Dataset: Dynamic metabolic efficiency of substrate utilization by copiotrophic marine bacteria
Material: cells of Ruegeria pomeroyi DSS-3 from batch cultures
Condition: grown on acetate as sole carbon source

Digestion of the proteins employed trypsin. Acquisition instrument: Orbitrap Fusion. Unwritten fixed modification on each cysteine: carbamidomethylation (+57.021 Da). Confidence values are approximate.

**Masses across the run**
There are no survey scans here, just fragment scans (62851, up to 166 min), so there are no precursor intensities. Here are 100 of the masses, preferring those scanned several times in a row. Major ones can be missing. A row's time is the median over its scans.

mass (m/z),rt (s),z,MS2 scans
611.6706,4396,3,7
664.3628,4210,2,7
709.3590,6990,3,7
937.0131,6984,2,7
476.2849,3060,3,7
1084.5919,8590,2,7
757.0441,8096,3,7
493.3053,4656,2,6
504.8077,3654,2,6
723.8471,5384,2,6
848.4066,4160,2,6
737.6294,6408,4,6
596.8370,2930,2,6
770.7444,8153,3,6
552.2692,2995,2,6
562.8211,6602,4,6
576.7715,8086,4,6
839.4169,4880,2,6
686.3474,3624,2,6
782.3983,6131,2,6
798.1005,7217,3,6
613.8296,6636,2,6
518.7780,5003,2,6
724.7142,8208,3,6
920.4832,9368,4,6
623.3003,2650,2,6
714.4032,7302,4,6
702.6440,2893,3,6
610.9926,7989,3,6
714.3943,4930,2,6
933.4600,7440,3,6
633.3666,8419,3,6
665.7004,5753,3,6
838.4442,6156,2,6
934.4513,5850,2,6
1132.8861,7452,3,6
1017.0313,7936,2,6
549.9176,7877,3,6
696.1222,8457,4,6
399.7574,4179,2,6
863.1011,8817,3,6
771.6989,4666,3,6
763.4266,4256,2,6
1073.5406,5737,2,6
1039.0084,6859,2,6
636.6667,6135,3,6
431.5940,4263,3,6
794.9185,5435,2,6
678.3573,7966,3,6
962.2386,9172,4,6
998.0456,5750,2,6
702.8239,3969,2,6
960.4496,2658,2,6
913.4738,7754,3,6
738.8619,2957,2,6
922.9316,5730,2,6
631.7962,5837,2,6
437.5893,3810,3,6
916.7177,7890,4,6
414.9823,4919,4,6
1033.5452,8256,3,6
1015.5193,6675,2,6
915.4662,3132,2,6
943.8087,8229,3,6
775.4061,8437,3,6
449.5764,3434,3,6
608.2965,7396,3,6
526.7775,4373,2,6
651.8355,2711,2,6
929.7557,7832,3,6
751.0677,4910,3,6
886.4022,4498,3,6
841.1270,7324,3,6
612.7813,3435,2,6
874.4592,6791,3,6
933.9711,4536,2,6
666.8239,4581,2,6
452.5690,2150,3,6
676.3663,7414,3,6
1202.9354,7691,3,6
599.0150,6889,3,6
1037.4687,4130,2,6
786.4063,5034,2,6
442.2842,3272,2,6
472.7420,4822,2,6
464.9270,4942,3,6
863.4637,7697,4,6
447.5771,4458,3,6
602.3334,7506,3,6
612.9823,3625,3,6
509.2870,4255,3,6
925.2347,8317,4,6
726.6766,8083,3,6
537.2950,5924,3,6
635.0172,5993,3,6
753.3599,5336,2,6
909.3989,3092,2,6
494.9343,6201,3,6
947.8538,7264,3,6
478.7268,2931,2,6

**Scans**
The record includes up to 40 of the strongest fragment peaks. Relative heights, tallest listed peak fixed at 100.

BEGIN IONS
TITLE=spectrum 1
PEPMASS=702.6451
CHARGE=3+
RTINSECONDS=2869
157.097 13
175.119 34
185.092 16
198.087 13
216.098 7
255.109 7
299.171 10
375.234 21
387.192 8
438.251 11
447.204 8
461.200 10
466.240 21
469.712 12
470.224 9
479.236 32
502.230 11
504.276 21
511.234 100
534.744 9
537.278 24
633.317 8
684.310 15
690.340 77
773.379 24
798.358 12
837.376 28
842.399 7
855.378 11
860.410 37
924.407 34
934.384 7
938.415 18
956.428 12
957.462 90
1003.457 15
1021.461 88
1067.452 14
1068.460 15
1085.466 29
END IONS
Sequence: GSALHAM[Oxidation]NGTEPSM[Oxidation]GEESIR
Conf.: 0.99
Source protein: Elongation factor Tu (tuf1, Q5LMR5)
Fragment annotation: internal PS-CO = 157.097 | y1 = 175.119 | internal PS = 185.092 | b3-H2O = 198.087 | b3 = 216.098 | y3 = 375.234 | b5 = 466.240 | b10-H2O++ = 469.712 | y9-CH4SO++ = 479.236 | y9-H2O++ = 502.230 | y4 = 504.276 | y9++ = 511.234 | b6 = 537.278 | y5 = 633.317 | b7 = 684.310 | y6 = 690.340 | y7-CH4SO = 773.379 | b8 = 798.358 | y7 = 837.376 | b9 = 855.378 | y8-CH4SO = 860.410 | y8 = 924.407 | b10-H2O = 938.415 | b10 = 956.428 | y9-CH4SO = 957.462 | y9-H2O = 1003.457 | y9 = 1021.461 | b11-H2O = 1067.452 | b11-H2O isotope = 1068.460 | b11 = 1085.466

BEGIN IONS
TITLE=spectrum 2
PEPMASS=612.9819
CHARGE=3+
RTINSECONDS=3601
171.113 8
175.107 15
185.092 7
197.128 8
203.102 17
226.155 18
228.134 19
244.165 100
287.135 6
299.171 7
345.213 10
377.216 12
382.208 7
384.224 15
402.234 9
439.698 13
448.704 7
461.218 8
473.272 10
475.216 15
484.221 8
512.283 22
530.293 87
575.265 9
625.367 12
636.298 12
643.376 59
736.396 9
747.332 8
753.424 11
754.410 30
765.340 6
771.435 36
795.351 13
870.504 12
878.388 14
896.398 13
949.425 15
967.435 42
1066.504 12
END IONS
Sequence: TTEKDGYTAVQLGAGTPK
Conf.: 0.99
Source protein: Large ribosomal subunit protein uL3 (rplC, Q5LLU6)
Fragment annotation: internal AV = 171.113 | a2 = 175.107 | b2-H2O = 185.092 | b2 = 203.102 | y2-H2O = 226.155 | y5-H2O++ = 228.134 | y2 = 244.165 | internal GAGT = 287.135 | internal AVQ = 299.171 | y3 = 345.213 | y8-H2O++ = 377.216 | y4-H2O = 384.224 | y4 = 402.234 | b8-H2O++ = 439.698 | b8++ = 448.704 | y5 = 473.272 | b9-H2O++ = 475.216 | b9++ = 484.221 | y6-H2O = 512.283 | y6 = 530.293 | b5 = 575.265 | y7-H2O = 625.367 | y7 = 643.376 | y8-H2O = 753.424 | y8-NH3 = 754.410 | y8 = 771.435 | b7 = 795.351 | y9 = 870.504 | b8-H2O = 878.388 | b8 = 896.398 | b9-H2O = 949.425 | b9 = 967.435 | b10 = 1066.504

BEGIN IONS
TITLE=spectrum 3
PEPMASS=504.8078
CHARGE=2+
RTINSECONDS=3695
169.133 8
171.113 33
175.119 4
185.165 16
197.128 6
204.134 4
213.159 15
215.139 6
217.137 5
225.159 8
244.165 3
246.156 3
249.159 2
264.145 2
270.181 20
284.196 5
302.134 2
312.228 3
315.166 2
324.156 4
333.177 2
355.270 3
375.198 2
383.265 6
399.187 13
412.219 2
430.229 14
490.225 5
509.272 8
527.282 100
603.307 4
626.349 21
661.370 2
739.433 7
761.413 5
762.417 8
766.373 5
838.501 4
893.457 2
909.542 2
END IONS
Sequence: VAVIVPPEGK
Conf.: 0.99
Source protein: Probable cytosol aminopeptidase (pepA, Q5LQN5)
Fragment annotation: internal VP-CO = 169.133 | b2 = 171.113 | internal VI-CO = 185.165 | internal VP = 197.128 | y2 = 204.134 | internal VI = 213.159 | y5++ = 264.145 | b3 = 270.181 | internal AVI = 284.196 | internal VIV = 312.228 | y3-H2O = 315.166 | internal PPE = 324.156 | y3 = 333.177 | a4 = 355.270 | b4 = 383.265 | y4-H2O = 412.219 | y4 = 430.229 | y5-H2O = 509.272 | y5 = 527.282 | y6 = 626.349 | y7 = 739.433 | y8 = 838.501 | y9 = 909.542
Likely also present: EIYLDEAR (2+), giving y1 = 175.119 | y2 = 246.156 | y3 = 375.198 | y4 = 490.225 | y5 = 603.307 | y6 = 766.373

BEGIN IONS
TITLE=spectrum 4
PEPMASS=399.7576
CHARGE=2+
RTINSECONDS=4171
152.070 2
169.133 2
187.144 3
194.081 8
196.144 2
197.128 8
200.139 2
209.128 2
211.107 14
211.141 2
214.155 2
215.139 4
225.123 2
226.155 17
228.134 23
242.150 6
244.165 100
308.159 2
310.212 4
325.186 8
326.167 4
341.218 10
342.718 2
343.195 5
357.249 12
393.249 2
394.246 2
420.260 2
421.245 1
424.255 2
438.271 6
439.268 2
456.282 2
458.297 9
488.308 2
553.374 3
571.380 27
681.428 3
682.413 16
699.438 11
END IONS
Sequence: VQLTLPK
Conf.: 0.99
Source protein: Succinate dehydrogenase iron-sulfur subunit (sdhB, Q5LXE7)
Fragment annotation: internal LT-CO = 187.144 | internal LT-H2O = 197.128 | a2 = 200.139 | b2-NH3 = 211.107 | internal QL-CO = 214.155 | internal LT = 215.139 | y2-H2O = 226.155 | b2 = 228.134 | internal QL = 242.150 | y2 = 244.165 | internal QLT-H2O = 325.186 | b3 = 341.218 | internal QLT = 343.195 | y3 = 357.249 | b4-H2O = 424.255 | internal QLTL = 456.282 | y4 = 458.297 | y5-H2O = 553.374 | y5 = 571.380 | y6-H2O = 681.428 | y6-NH3 = 682.413 | y6 = 699.438

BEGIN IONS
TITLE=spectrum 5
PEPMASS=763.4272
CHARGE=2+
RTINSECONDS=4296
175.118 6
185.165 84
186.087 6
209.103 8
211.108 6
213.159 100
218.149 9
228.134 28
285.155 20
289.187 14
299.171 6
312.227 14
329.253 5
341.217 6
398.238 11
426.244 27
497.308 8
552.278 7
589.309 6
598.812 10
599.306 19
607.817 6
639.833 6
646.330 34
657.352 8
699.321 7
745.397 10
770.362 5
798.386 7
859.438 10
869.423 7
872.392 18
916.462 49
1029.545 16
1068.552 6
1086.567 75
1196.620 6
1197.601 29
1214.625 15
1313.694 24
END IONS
Sequence: VIVQGLGNVGYHAAK
Conf.: 0.99
Source protein: Glutamate dehydrogenase (SPO1743, Q5LSM4)
Fragment annotation: a2 = 185.165 | internal QG = 186.087 | internal HA = 209.103 | b2 = 213.159 | y2 = 218.149 | internal VQ = 228.134 | internal VQG = 285.155 | y3 = 289.187 | internal QGL = 299.171 | b3 = 312.227 | internal IVQ = 341.217 | internal IVQG = 398.238 | y4 = 426.244 | b5 = 497.308 | y5 = 589.309 | y12-NH3++ = 599.306 | y12++ = 607.817 | y6 = 646.330 | y13++ = 657.352 | y7 = 745.397 | y8 = 859.438 | y9 = 916.462 | y10 = 1029.545 | y11 = 1086.567 | y12-NH3 = 1197.601 | y12 = 1214.625 | y13 = 1313.694

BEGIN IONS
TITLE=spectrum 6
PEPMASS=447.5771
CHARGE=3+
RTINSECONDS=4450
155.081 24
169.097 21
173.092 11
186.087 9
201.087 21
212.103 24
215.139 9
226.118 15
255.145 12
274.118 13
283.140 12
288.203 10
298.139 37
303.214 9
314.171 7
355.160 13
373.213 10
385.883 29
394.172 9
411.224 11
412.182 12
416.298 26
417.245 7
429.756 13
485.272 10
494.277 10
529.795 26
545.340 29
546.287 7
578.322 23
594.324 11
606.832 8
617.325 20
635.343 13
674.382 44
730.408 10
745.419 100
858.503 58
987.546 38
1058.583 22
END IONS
Sequence: AGGPAEIAEELRK
Conf.: 0.99
Source protein: Thiol:disulfide interchange protein, DsbA family (SPO3446, Q5LMW6)
Fragment annotation: internal GP = 155.081 | internal PA = 169.097 | internal AE-CO = 173.092 | b3 = 186.087 | internal AE = 201.087 | internal GGP = 212.103 | internal GPA = 226.118 | a4 = 255.145 | b4 = 283.140 | internal PAE = 298.139 | y2 = 303.214 | internal AEI = 314.171 | internal GPAE = 355.160 | y6++ = 373.213 | y10+++ = 385.883 | internal PAEI = 411.224 | y3 = 416.298 | y7++ = 429.756 | y8-H2O++ = 485.272 | y8++ = 494.277 | y9++ = 529.795 | y4 = 545.340 | y10++ = 578.322 | y11++ = 606.832 | y12++ = 635.343 | y5 = 674.382 | y6 = 745.419 | y7 = 858.503 | y8 = 987.546 | y9 = 1058.583

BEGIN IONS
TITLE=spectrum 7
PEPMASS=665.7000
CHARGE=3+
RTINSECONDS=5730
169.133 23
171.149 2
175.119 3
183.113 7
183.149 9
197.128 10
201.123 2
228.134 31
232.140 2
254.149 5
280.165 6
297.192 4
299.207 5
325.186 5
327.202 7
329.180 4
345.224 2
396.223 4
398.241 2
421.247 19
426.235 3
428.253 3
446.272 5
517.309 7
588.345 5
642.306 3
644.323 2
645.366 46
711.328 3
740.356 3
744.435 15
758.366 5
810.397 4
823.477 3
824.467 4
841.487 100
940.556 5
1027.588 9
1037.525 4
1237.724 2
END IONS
Sequence: GAVVTDTGGPISVPVGAATLGR
Conf.: 0.99
Source protein: ATP synthase subunit beta (atpD, Q5LNP1)
Fragment annotation: internal VP-CO = 169.133 | y1 = 175.119 | internal VT-H2O = 183.113 | internal VP = 197.128 | internal VT = 201.123 | b3 = 228.134 | y2 = 232.140 | internal PVG = 254.149 | a4 = 299.207 | internal GGPI = 325.186 | b4 = 327.202 | y3 = 345.224 | internal PVGAA = 396.223 | y9++ = 421.247 | b5 = 428.253 | y4 = 446.272 | y5 = 517.309 | y6 = 588.345 | b7 = 644.323 | y7 = 645.366 | b9-H2O = 740.356 | y8 = 744.435 | b9 = 758.366 | y9-H2O = 823.477 | y9-NH3 = 824.467 | y9 = 841.487 | y10 = 940.556 | y11 = 1027.588 | b12-H2O = 1037.525 | y13 = 1237.724

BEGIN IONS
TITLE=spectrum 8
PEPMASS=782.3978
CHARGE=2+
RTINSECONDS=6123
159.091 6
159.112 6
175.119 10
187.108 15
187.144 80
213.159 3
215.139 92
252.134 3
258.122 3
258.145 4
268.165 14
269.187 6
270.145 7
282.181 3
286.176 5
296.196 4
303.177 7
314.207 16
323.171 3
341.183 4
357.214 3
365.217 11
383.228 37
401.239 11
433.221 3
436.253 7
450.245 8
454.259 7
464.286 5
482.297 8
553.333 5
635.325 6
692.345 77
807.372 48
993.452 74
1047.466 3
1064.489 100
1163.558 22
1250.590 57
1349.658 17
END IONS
Sequence: TLVSVAWDGGQFGAR
Conf.: 0.99
Source protein: Outer membrane porin (SPO3430, Q5LMY2)
Fragment annotation: imm(W) = 159.091 | internal VS-CO = 159.112 | y1 = 175.119 | internal VS = 187.108 | a2 = 187.144 | internal LV = 213.159 | b2 = 215.139 | internal AW = 258.122 | internal SVA = 258.145 | internal VSV-H2O = 268.165 | internal VSV = 286.176 | b3-H2O = 296.196 | y3 = 303.177 | b3 = 314.207 | internal VSVA = 357.214 | b4-H2O = 383.228 | b4 = 401.239 | y4-NH3 = 433.221 | y4 = 450.245 | b5-H2O = 482.297 | b6-H2O = 553.333 | y6 = 635.325 | y7 = 692.345 | y8 = 807.372 | y9 = 993.452 | y10-NH3 = 1047.466 | y10 = 1064.489 | y11 = 1163.558 | y12 = 1250.590 | y13 = 1349.658

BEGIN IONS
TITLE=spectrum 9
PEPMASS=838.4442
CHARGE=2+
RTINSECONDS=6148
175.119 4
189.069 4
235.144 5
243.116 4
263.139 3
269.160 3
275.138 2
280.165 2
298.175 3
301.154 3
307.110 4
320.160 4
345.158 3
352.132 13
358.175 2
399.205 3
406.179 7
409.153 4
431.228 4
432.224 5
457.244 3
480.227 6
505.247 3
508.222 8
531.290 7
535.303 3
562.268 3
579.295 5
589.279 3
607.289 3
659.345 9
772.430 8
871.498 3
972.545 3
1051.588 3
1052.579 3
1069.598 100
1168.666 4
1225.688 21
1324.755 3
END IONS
Sequence: GMYVGVPTVIGAGGIER
Conf.: 0.99
Source protein: Malate dehydrogenase (mdh, Q5LXE1)
Fragment annotation: y1 = 175.119 | b2 = 189.069 | internal YV-CO = 235.144 | internal YV = 263.139 | internal VPT-H2O = 280.165 | internal VPT = 298.175 | internal YVG = 320.160 | b3 = 352.132 | y4-NH3 = 457.244 | a5 = 480.227 | b5 = 508.222 | y5 = 531.290 | y11++ = 535.303 | a6 = 579.295 | b6-H2O = 589.279 | b6 = 607.289 | y7 = 659.345 | y8 = 772.430 | y9 = 871.498 | y10 = 972.545 | y11-H2O = 1051.588 | y11-NH3 = 1052.579 | y11 = 1069.598 | y12 = 1168.666 | y13 = 1225.688 | y14 = 1324.755

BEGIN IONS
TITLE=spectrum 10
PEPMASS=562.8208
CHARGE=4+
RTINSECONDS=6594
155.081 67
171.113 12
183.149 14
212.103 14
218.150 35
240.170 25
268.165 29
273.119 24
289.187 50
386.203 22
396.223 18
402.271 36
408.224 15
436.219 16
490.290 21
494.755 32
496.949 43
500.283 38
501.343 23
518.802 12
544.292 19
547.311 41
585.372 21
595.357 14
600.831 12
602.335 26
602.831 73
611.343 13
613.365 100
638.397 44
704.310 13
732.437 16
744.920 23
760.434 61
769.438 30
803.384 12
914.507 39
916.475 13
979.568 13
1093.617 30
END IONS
Sequence: KVNSAIFPGIQGGPLMHVIAAK
Conf.: 0.99
Source protein: Serine hydroxymethyltransferase (glyA1, Q5LPA8)
Fragment annotation: internal PG = 155.081 | internal GI = 171.113 | internal GGP = 212.103 | y2 = 218.150 | internal PGI = 268.165 | internal NSA = 273.119 | y3 = 289.187 | internal NSAI = 386.203 | internal PGIQ = 396.223 | y4 = 402.271 | y9++ = 490.290 | y15+++ = 496.949 | b5 = 500.283 | y5 = 501.343 | y10++ = 518.802 | y11++ = 547.311 | a6 = 585.372 | b6-H2O = 595.357 | y12-NH3++ = 602.831 | y12++ = 611.343 | b6 = 613.365 | y6 = 638.397 | a7 = 732.437 | y15++ = 744.920 | b7 = 760.434 | y7 = 769.438 | b9 = 914.507 | y9 = 979.568 | y11 = 1093.617

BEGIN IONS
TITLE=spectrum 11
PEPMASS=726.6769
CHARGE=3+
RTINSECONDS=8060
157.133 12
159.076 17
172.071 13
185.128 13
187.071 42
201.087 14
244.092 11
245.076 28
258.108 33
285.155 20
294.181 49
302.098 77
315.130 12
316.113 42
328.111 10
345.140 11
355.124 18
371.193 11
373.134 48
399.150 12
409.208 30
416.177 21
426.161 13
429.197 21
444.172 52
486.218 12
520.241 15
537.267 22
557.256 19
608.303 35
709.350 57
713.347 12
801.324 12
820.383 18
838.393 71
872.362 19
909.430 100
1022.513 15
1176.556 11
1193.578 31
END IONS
Sequence: ADDAAIDEALGNLAETAQDFK
Conf.: 0.99
Source protein: Trigger factor (tig, Q5LR43)
Fragment annotation: internal AI-CO = 157.133 | a2 = 159.076 | internal GN = 172.071 | internal AI = 185.128 | b2 = 187.071 | internal EA = 201.087 | internal QD = 244.092 | internal DE = 245.076 | internal DAA = 258.108 | internal LGN = 285.155 | y2 = 294.181 | b3 = 302.098 | internal AQD = 315.130 | internal DEA = 316.113 | a4 = 345.140 | b4-H2O = 355.124 | internal DAAI = 371.193 | b4 = 373.134 | y3 = 409.208 | a5 = 416.177 | b5-H2O = 426.161 | internal AIDE = 429.197 | b5 = 444.172 | y4-NH3 = 520.241 | y4 = 537.267 | b6 = 557.256 | y5 = 608.303 | y6 = 709.350 | b8 = 801.324 | y7-H2O = 820.383 | y7 = 838.393 | b9 = 872.362 | y8 = 909.430 | y9 = 1022.513 | y11-NH3 = 1176.556 | y11 = 1193.578

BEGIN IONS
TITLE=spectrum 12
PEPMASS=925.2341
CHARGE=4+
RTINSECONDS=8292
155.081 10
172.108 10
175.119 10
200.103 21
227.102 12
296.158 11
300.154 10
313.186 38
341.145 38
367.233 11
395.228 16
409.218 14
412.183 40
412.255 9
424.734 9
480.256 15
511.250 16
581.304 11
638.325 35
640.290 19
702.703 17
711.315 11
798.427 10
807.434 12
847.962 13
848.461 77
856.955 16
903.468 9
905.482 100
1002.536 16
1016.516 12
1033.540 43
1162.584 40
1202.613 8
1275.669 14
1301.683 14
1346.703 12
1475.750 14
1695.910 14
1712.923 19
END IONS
Sequence: QALVAEVPHLAQIDQVPENAVEALEQGPLGTASFR
Conf.: 0.99
Source protein: NADH-quinone oxidoreductase (nuoG, Q5LPS5)
Fragment annotation: internal GP = 155.081 | a2 = 172.108 | y1 = 175.119 | b2 = 200.103 | internal PE = 227.102 | b3-NH3 = 296.158 | internal VAE = 300.154 | b3 = 313.186 | internal PEN = 341.145 | b4-NH3 = 395.228 | y3 = 409.218 | internal PENA = 412.183 | b4 = 412.255 | y8++ = 424.734 | y4 = 480.256 | internal PENAV = 511.250 | y5 = 581.304 | y6 = 638.325 | internal PENAVE = 640.290 | b15-H2O++ = 798.427 | b15++ = 807.434 | b16-H2O++ = 847.962 | y8 = 848.461 | y9 = 905.482 | y10-NH3 = 1016.516 | y10 = 1033.540 | y11 = 1162.584 | y12 = 1275.669 | y13 = 1346.703 | y14 = 1475.750 | b16-NH3 = 1695.910 | b16 = 1712.923

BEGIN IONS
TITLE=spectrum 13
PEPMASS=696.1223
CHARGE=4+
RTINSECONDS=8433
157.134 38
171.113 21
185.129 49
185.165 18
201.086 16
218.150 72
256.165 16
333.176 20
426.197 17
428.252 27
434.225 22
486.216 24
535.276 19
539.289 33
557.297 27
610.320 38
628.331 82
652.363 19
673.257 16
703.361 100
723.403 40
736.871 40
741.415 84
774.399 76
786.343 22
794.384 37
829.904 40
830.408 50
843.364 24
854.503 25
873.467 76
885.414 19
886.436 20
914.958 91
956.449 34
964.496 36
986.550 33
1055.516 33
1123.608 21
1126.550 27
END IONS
Sequence: LAEATAALIVGLADGYEHIVAPATTDAK
Conf.: 0.99
Source protein: Electron transfer flavoprotein subunit alpha (etfA, Q5LVI2)
Fragment annotation: a2 = 157.134 | internal GL = 171.113 | b2 = 185.129 | internal AE = 201.086 | y2 = 218.150 | internal AAL = 256.165 | y3 = 333.176 | y4 = 434.225 | internal PATTD = 486.216 | y5 = 535.276 | b6 = 557.297 | b7-H2O = 610.320 | b7 = 628.331 | y7 = 703.361 | b8-H2O = 723.403 | y14++ = 736.871 | b8 = 741.415 | y8 = 774.399 | y15++ = 794.384 | y16++ = 829.904 | y16++ isotope = 830.408 | b9 = 854.503 | y9 = 873.467 | y18++ = 914.958 | y19++ = 964.496 | y10 = 986.550 | y11 = 1123.608

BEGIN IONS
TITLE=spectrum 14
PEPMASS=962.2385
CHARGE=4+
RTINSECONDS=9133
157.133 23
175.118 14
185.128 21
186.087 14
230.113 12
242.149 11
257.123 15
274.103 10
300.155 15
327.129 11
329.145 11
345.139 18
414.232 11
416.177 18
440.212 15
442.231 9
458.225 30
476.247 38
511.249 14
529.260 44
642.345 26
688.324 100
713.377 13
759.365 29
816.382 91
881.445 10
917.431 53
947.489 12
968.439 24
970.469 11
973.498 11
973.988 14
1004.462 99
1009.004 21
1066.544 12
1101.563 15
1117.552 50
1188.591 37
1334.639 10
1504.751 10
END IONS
Sequence: ALDSAALAEQIAAVLTHPDAALQMANAALSTGAPDATER
Conf.: 0.90
Source protein: UDP-N-acetylglucosamine--N-acetylmuramyl-(pentapeptide) pyrophosphoryl-undecaprenol N-acetylglucosamine transferase (murG, Q5LU63)
Fragment annotation: a2 = 157.133 | y1 = 175.118 | b2 = 185.128 | internal AN = 186.087 | y4-NH3++ = 230.113 | internal QI = 242.149 | internal ANA = 257.123 | internal DSA = 274.103 | b3 = 300.155 | internal AEQ = 329.145 | internal DSAA = 345.139 | b5-H2O = 440.212 | internal LAEQ = 442.231 | b5 = 458.225 | y4 = 476.247 | b6-H2O = 511.249 | b6 = 529.260 | b7 = 642.345 | y6 = 688.324 | b8 = 713.377 | y7 = 759.365 | y8 = 816.382 | y9 = 917.431 | y10 = 1004.462 | b11-NH3 = 1066.544 | y11 = 1117.552 | y12 = 1188.591

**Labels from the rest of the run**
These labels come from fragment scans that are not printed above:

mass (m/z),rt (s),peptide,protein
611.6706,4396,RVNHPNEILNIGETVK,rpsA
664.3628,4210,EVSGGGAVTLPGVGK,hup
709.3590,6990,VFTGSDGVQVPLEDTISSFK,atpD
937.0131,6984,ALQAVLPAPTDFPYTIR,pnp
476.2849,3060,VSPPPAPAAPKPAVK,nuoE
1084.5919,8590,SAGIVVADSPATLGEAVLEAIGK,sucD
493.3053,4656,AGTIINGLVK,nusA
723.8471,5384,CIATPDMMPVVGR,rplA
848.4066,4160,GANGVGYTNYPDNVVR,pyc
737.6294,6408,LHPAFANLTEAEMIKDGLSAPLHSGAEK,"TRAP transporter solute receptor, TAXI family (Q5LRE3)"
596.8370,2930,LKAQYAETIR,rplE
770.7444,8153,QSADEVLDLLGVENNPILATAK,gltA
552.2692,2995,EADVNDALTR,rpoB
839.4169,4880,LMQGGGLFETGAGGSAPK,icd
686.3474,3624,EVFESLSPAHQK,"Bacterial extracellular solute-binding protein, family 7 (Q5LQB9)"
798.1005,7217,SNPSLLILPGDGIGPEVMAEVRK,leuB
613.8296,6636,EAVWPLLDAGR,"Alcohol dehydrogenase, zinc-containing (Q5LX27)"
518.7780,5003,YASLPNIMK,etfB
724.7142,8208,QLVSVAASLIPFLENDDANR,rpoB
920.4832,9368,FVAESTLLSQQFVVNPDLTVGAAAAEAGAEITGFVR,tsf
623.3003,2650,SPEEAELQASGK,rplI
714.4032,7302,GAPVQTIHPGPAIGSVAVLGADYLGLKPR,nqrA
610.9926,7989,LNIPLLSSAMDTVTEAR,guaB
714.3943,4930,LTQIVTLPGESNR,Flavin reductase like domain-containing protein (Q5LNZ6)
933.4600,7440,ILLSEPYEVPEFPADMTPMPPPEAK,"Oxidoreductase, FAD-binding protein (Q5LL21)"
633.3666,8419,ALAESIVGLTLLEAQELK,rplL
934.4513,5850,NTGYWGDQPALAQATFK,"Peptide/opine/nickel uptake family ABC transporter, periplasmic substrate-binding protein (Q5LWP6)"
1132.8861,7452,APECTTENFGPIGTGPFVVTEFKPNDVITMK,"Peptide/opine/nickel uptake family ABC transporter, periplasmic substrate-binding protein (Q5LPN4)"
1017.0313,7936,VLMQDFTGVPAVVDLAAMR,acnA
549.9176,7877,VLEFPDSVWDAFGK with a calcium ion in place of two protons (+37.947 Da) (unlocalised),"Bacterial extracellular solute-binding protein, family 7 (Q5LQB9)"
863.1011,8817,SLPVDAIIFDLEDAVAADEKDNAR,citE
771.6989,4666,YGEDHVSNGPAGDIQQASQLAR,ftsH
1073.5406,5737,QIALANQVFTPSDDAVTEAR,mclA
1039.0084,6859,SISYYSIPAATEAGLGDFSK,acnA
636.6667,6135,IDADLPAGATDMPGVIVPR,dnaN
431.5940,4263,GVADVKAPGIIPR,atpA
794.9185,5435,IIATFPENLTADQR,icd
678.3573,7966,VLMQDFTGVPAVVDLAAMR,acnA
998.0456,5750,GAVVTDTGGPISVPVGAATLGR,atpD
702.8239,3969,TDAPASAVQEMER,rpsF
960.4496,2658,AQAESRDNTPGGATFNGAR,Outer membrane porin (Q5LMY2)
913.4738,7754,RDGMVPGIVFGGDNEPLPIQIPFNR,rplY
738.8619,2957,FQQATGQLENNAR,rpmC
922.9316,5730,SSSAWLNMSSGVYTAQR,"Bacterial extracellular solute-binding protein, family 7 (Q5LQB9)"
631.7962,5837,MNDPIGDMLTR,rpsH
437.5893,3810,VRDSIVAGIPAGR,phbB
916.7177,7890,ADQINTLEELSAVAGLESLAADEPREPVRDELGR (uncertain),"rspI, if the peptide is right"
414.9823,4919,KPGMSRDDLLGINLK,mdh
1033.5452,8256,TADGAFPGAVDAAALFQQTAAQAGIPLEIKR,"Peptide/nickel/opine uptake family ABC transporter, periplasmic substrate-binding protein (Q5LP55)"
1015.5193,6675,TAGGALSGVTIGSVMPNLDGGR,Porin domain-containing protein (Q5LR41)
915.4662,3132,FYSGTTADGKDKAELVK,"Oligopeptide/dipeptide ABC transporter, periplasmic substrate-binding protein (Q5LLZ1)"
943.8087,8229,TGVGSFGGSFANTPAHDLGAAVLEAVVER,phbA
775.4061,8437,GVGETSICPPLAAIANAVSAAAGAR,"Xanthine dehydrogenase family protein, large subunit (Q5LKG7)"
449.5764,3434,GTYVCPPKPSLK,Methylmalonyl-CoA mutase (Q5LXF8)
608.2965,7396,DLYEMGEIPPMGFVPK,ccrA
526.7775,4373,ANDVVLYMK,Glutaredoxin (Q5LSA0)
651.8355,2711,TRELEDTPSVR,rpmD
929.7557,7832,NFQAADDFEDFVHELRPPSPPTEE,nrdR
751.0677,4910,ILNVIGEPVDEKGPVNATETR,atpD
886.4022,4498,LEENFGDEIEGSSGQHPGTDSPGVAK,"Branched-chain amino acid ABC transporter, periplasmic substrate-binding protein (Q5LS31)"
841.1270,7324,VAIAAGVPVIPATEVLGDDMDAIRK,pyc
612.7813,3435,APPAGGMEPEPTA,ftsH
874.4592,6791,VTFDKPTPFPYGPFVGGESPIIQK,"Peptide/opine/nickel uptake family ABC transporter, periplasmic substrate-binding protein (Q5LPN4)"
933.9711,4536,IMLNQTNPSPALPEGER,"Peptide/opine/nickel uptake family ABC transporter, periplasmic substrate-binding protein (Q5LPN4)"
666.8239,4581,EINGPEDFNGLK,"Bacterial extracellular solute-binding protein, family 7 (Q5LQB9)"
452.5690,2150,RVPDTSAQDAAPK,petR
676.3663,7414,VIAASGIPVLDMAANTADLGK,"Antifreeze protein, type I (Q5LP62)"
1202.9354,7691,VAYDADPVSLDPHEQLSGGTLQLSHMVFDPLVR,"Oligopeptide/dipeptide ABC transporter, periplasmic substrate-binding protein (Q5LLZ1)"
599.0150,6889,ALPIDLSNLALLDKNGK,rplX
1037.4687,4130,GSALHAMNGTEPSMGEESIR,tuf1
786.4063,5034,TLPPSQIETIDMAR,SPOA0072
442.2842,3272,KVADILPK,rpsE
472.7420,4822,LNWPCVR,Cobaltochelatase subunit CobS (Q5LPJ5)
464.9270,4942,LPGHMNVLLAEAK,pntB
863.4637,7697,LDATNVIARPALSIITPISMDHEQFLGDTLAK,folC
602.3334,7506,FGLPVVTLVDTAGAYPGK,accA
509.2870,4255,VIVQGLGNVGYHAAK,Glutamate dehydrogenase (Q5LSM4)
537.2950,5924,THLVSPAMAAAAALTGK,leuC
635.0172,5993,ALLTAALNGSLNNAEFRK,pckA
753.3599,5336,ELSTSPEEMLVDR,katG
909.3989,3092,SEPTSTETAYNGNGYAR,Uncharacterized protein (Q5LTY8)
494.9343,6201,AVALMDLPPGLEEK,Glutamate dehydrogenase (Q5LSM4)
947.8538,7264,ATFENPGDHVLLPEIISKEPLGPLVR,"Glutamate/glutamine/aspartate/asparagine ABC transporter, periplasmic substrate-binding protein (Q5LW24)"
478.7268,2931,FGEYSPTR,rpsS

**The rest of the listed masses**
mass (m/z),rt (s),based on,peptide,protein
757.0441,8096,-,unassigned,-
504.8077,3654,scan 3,VAVIVPPEGK,pepA
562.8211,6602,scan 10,KVNSAIFPGIQGGPLMHVIAAK,glyA1
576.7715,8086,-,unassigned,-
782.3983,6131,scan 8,TLVSVAWDGGQFGAR,Outer membrane porin (Q5LMY2)
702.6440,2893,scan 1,GSALHAM[Oxidation]NGTEPSM[Oxidation]GEESIR,tuf1
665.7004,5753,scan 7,GAVVTDTGGPISVPVGAATLGR,atpD
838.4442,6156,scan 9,GMYVGVPTVIGAGGIER,mdh
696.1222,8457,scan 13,LAEATAALIVGLADGYEHIVAPATTDAK,etfA
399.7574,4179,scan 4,VQLTLPK,sdhB
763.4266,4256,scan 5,VIVQGLGNVGYHAAK,Glutamate dehydrogenase (Q5LSM4)
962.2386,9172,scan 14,ALDSAALAEQIAAVLTHPDAALQMANAALSTGAPDATER,murG
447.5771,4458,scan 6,AGGPAEIAEELRK,"Thiol:disulfide interchange protein, DsbA family (Q5LMW6)"
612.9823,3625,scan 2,TTEKDGYTAVQLGAGTPK,rplC
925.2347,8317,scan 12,QALVAEVPHLAQIDQVPENAVEALEQGPLGTASFR,nuoG
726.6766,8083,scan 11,ADDAAIDEALGNLAETAQDFK,tig

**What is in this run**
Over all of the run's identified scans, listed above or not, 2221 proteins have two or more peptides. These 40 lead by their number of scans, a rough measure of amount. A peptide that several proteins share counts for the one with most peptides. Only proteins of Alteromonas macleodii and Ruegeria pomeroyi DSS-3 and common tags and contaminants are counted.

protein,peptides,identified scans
"Outer membrane porin (SPO3430, Q5LMY2)",26,746
"Oligopeptide/dipeptide ABC transporter, periplasmic substrate-binding protein (SPO3774, Q5LLZ1)",37,550
"Chaperonin GroEL (groEL, Q5LV15)",51,459
"Bacterial extracellular solute-binding protein, family 7 (SPO2573, Q5LQB9)",20,432
"Elongation factor Tu (tuf1, Q5LMR5)",29,345
"Pyruvate carboxylase (pyc, Q5LU87)",63,305
"DNA-directed RNA polymerase subunit beta (rpoB, Q5LMQ5)",78,304
"Isocitrate dehydrogenase [NADP] (icd, Q5LKR6)",47,284
"Glutamate/glutamine/aspartate/asparagine ABC transporter, periplasmic substrate-binding protein (SPO0519, Q5LW24)",19,272
"Chaperone protein DnaK (dnaK, Q5LWJ6)",48,253
"Crotonyl-CoA reductase (ccrA, Q5LXF6)",29,252
"L-malyl-CoA/beta-methylmalyl-CoA lyase (mclA, Q5LMF5)",19,252
"Acetyl-CoA acetyltransferase (phbA, Q5LXA8)",25,219
"DNA-directed RNA polymerase subunit beta' (rpoC, Q5LMQ6)",71,217
"Elongation factor Ts (tsf, Q5LRZ5)",25,206
"Aconitate hydratase (acnA, Q5LR20)",38,204
"Aspartate-semialdehyde dehydrogenase (asd, Q5LM52)",28,198
"Peptide/opine/nickel uptake family ABC transporter, periplasmic substrate-binding protein (SPO2814, Q5LPN4)",33,193
"Polyribonucleotide nucleotidyltransferase (pnp, Q5LN23)",47,190
"Glutamate dehydrogenase (SPO1743, Q5LSM4)",41,182
"Malate dehydrogenase (mdh, Q5LXE1)",25,181
"ATP synthase subunit beta (atpD, Q5LNP1)",22,175
"Cysteine synthase B (cysK, Q5LR83)",17,172
"Trigger factor (tig, Q5LR43)",36,163
"NADH-dependent flavin oxidoreductase, Oye family (SPO2615, Q5LQ81)",28,163
"Elongation factor G (fusA, Q5LMR4)",40,162
"30S ribosomal protein S1 (rpsA, Q5LVA0)",33,161
"ATP synthase subunit alpha (atpA, Q5LNN9)",29,161
"Alanine--tRNA ligase (alaS, Q5LRU1)",39,157
"TRAP transporter solute receptor, TAXI family (SPO2187, Q5LRE3)",20,151
"2-oxoglutarate dehydrogenase E1 component (sucA, Q5LXC7)",48,147
"NADH-quinone oxidoreductase (nuoG, Q5LPS5)",29,141
"Large ribosomal subunit protein uL2 (rplB, Q5LW59)",21,132
"Glycine dehydrogenase (decarboxylating) (gcvP, Q5LLG8)",34,131
"NAD(P) transhydrogenase subunit alpha (pntA, Q5LPM8)",29,125
"Large ribosomal subunit protein uL15 (rplO, Q5LW38)",12,124
"Translation initiation factor IF-2 (infB, Q5LWL4)",33,122
"Small ribosomal subunit protein uS2 (rpsB, Q5LRZ4)",24,122
"Phosphoenolpyruvate carboxykinase (ATP) (pckA, Q5LVJ2)",28,121
"Catalase-peroxidase (katG, Q5LLG6)",25,120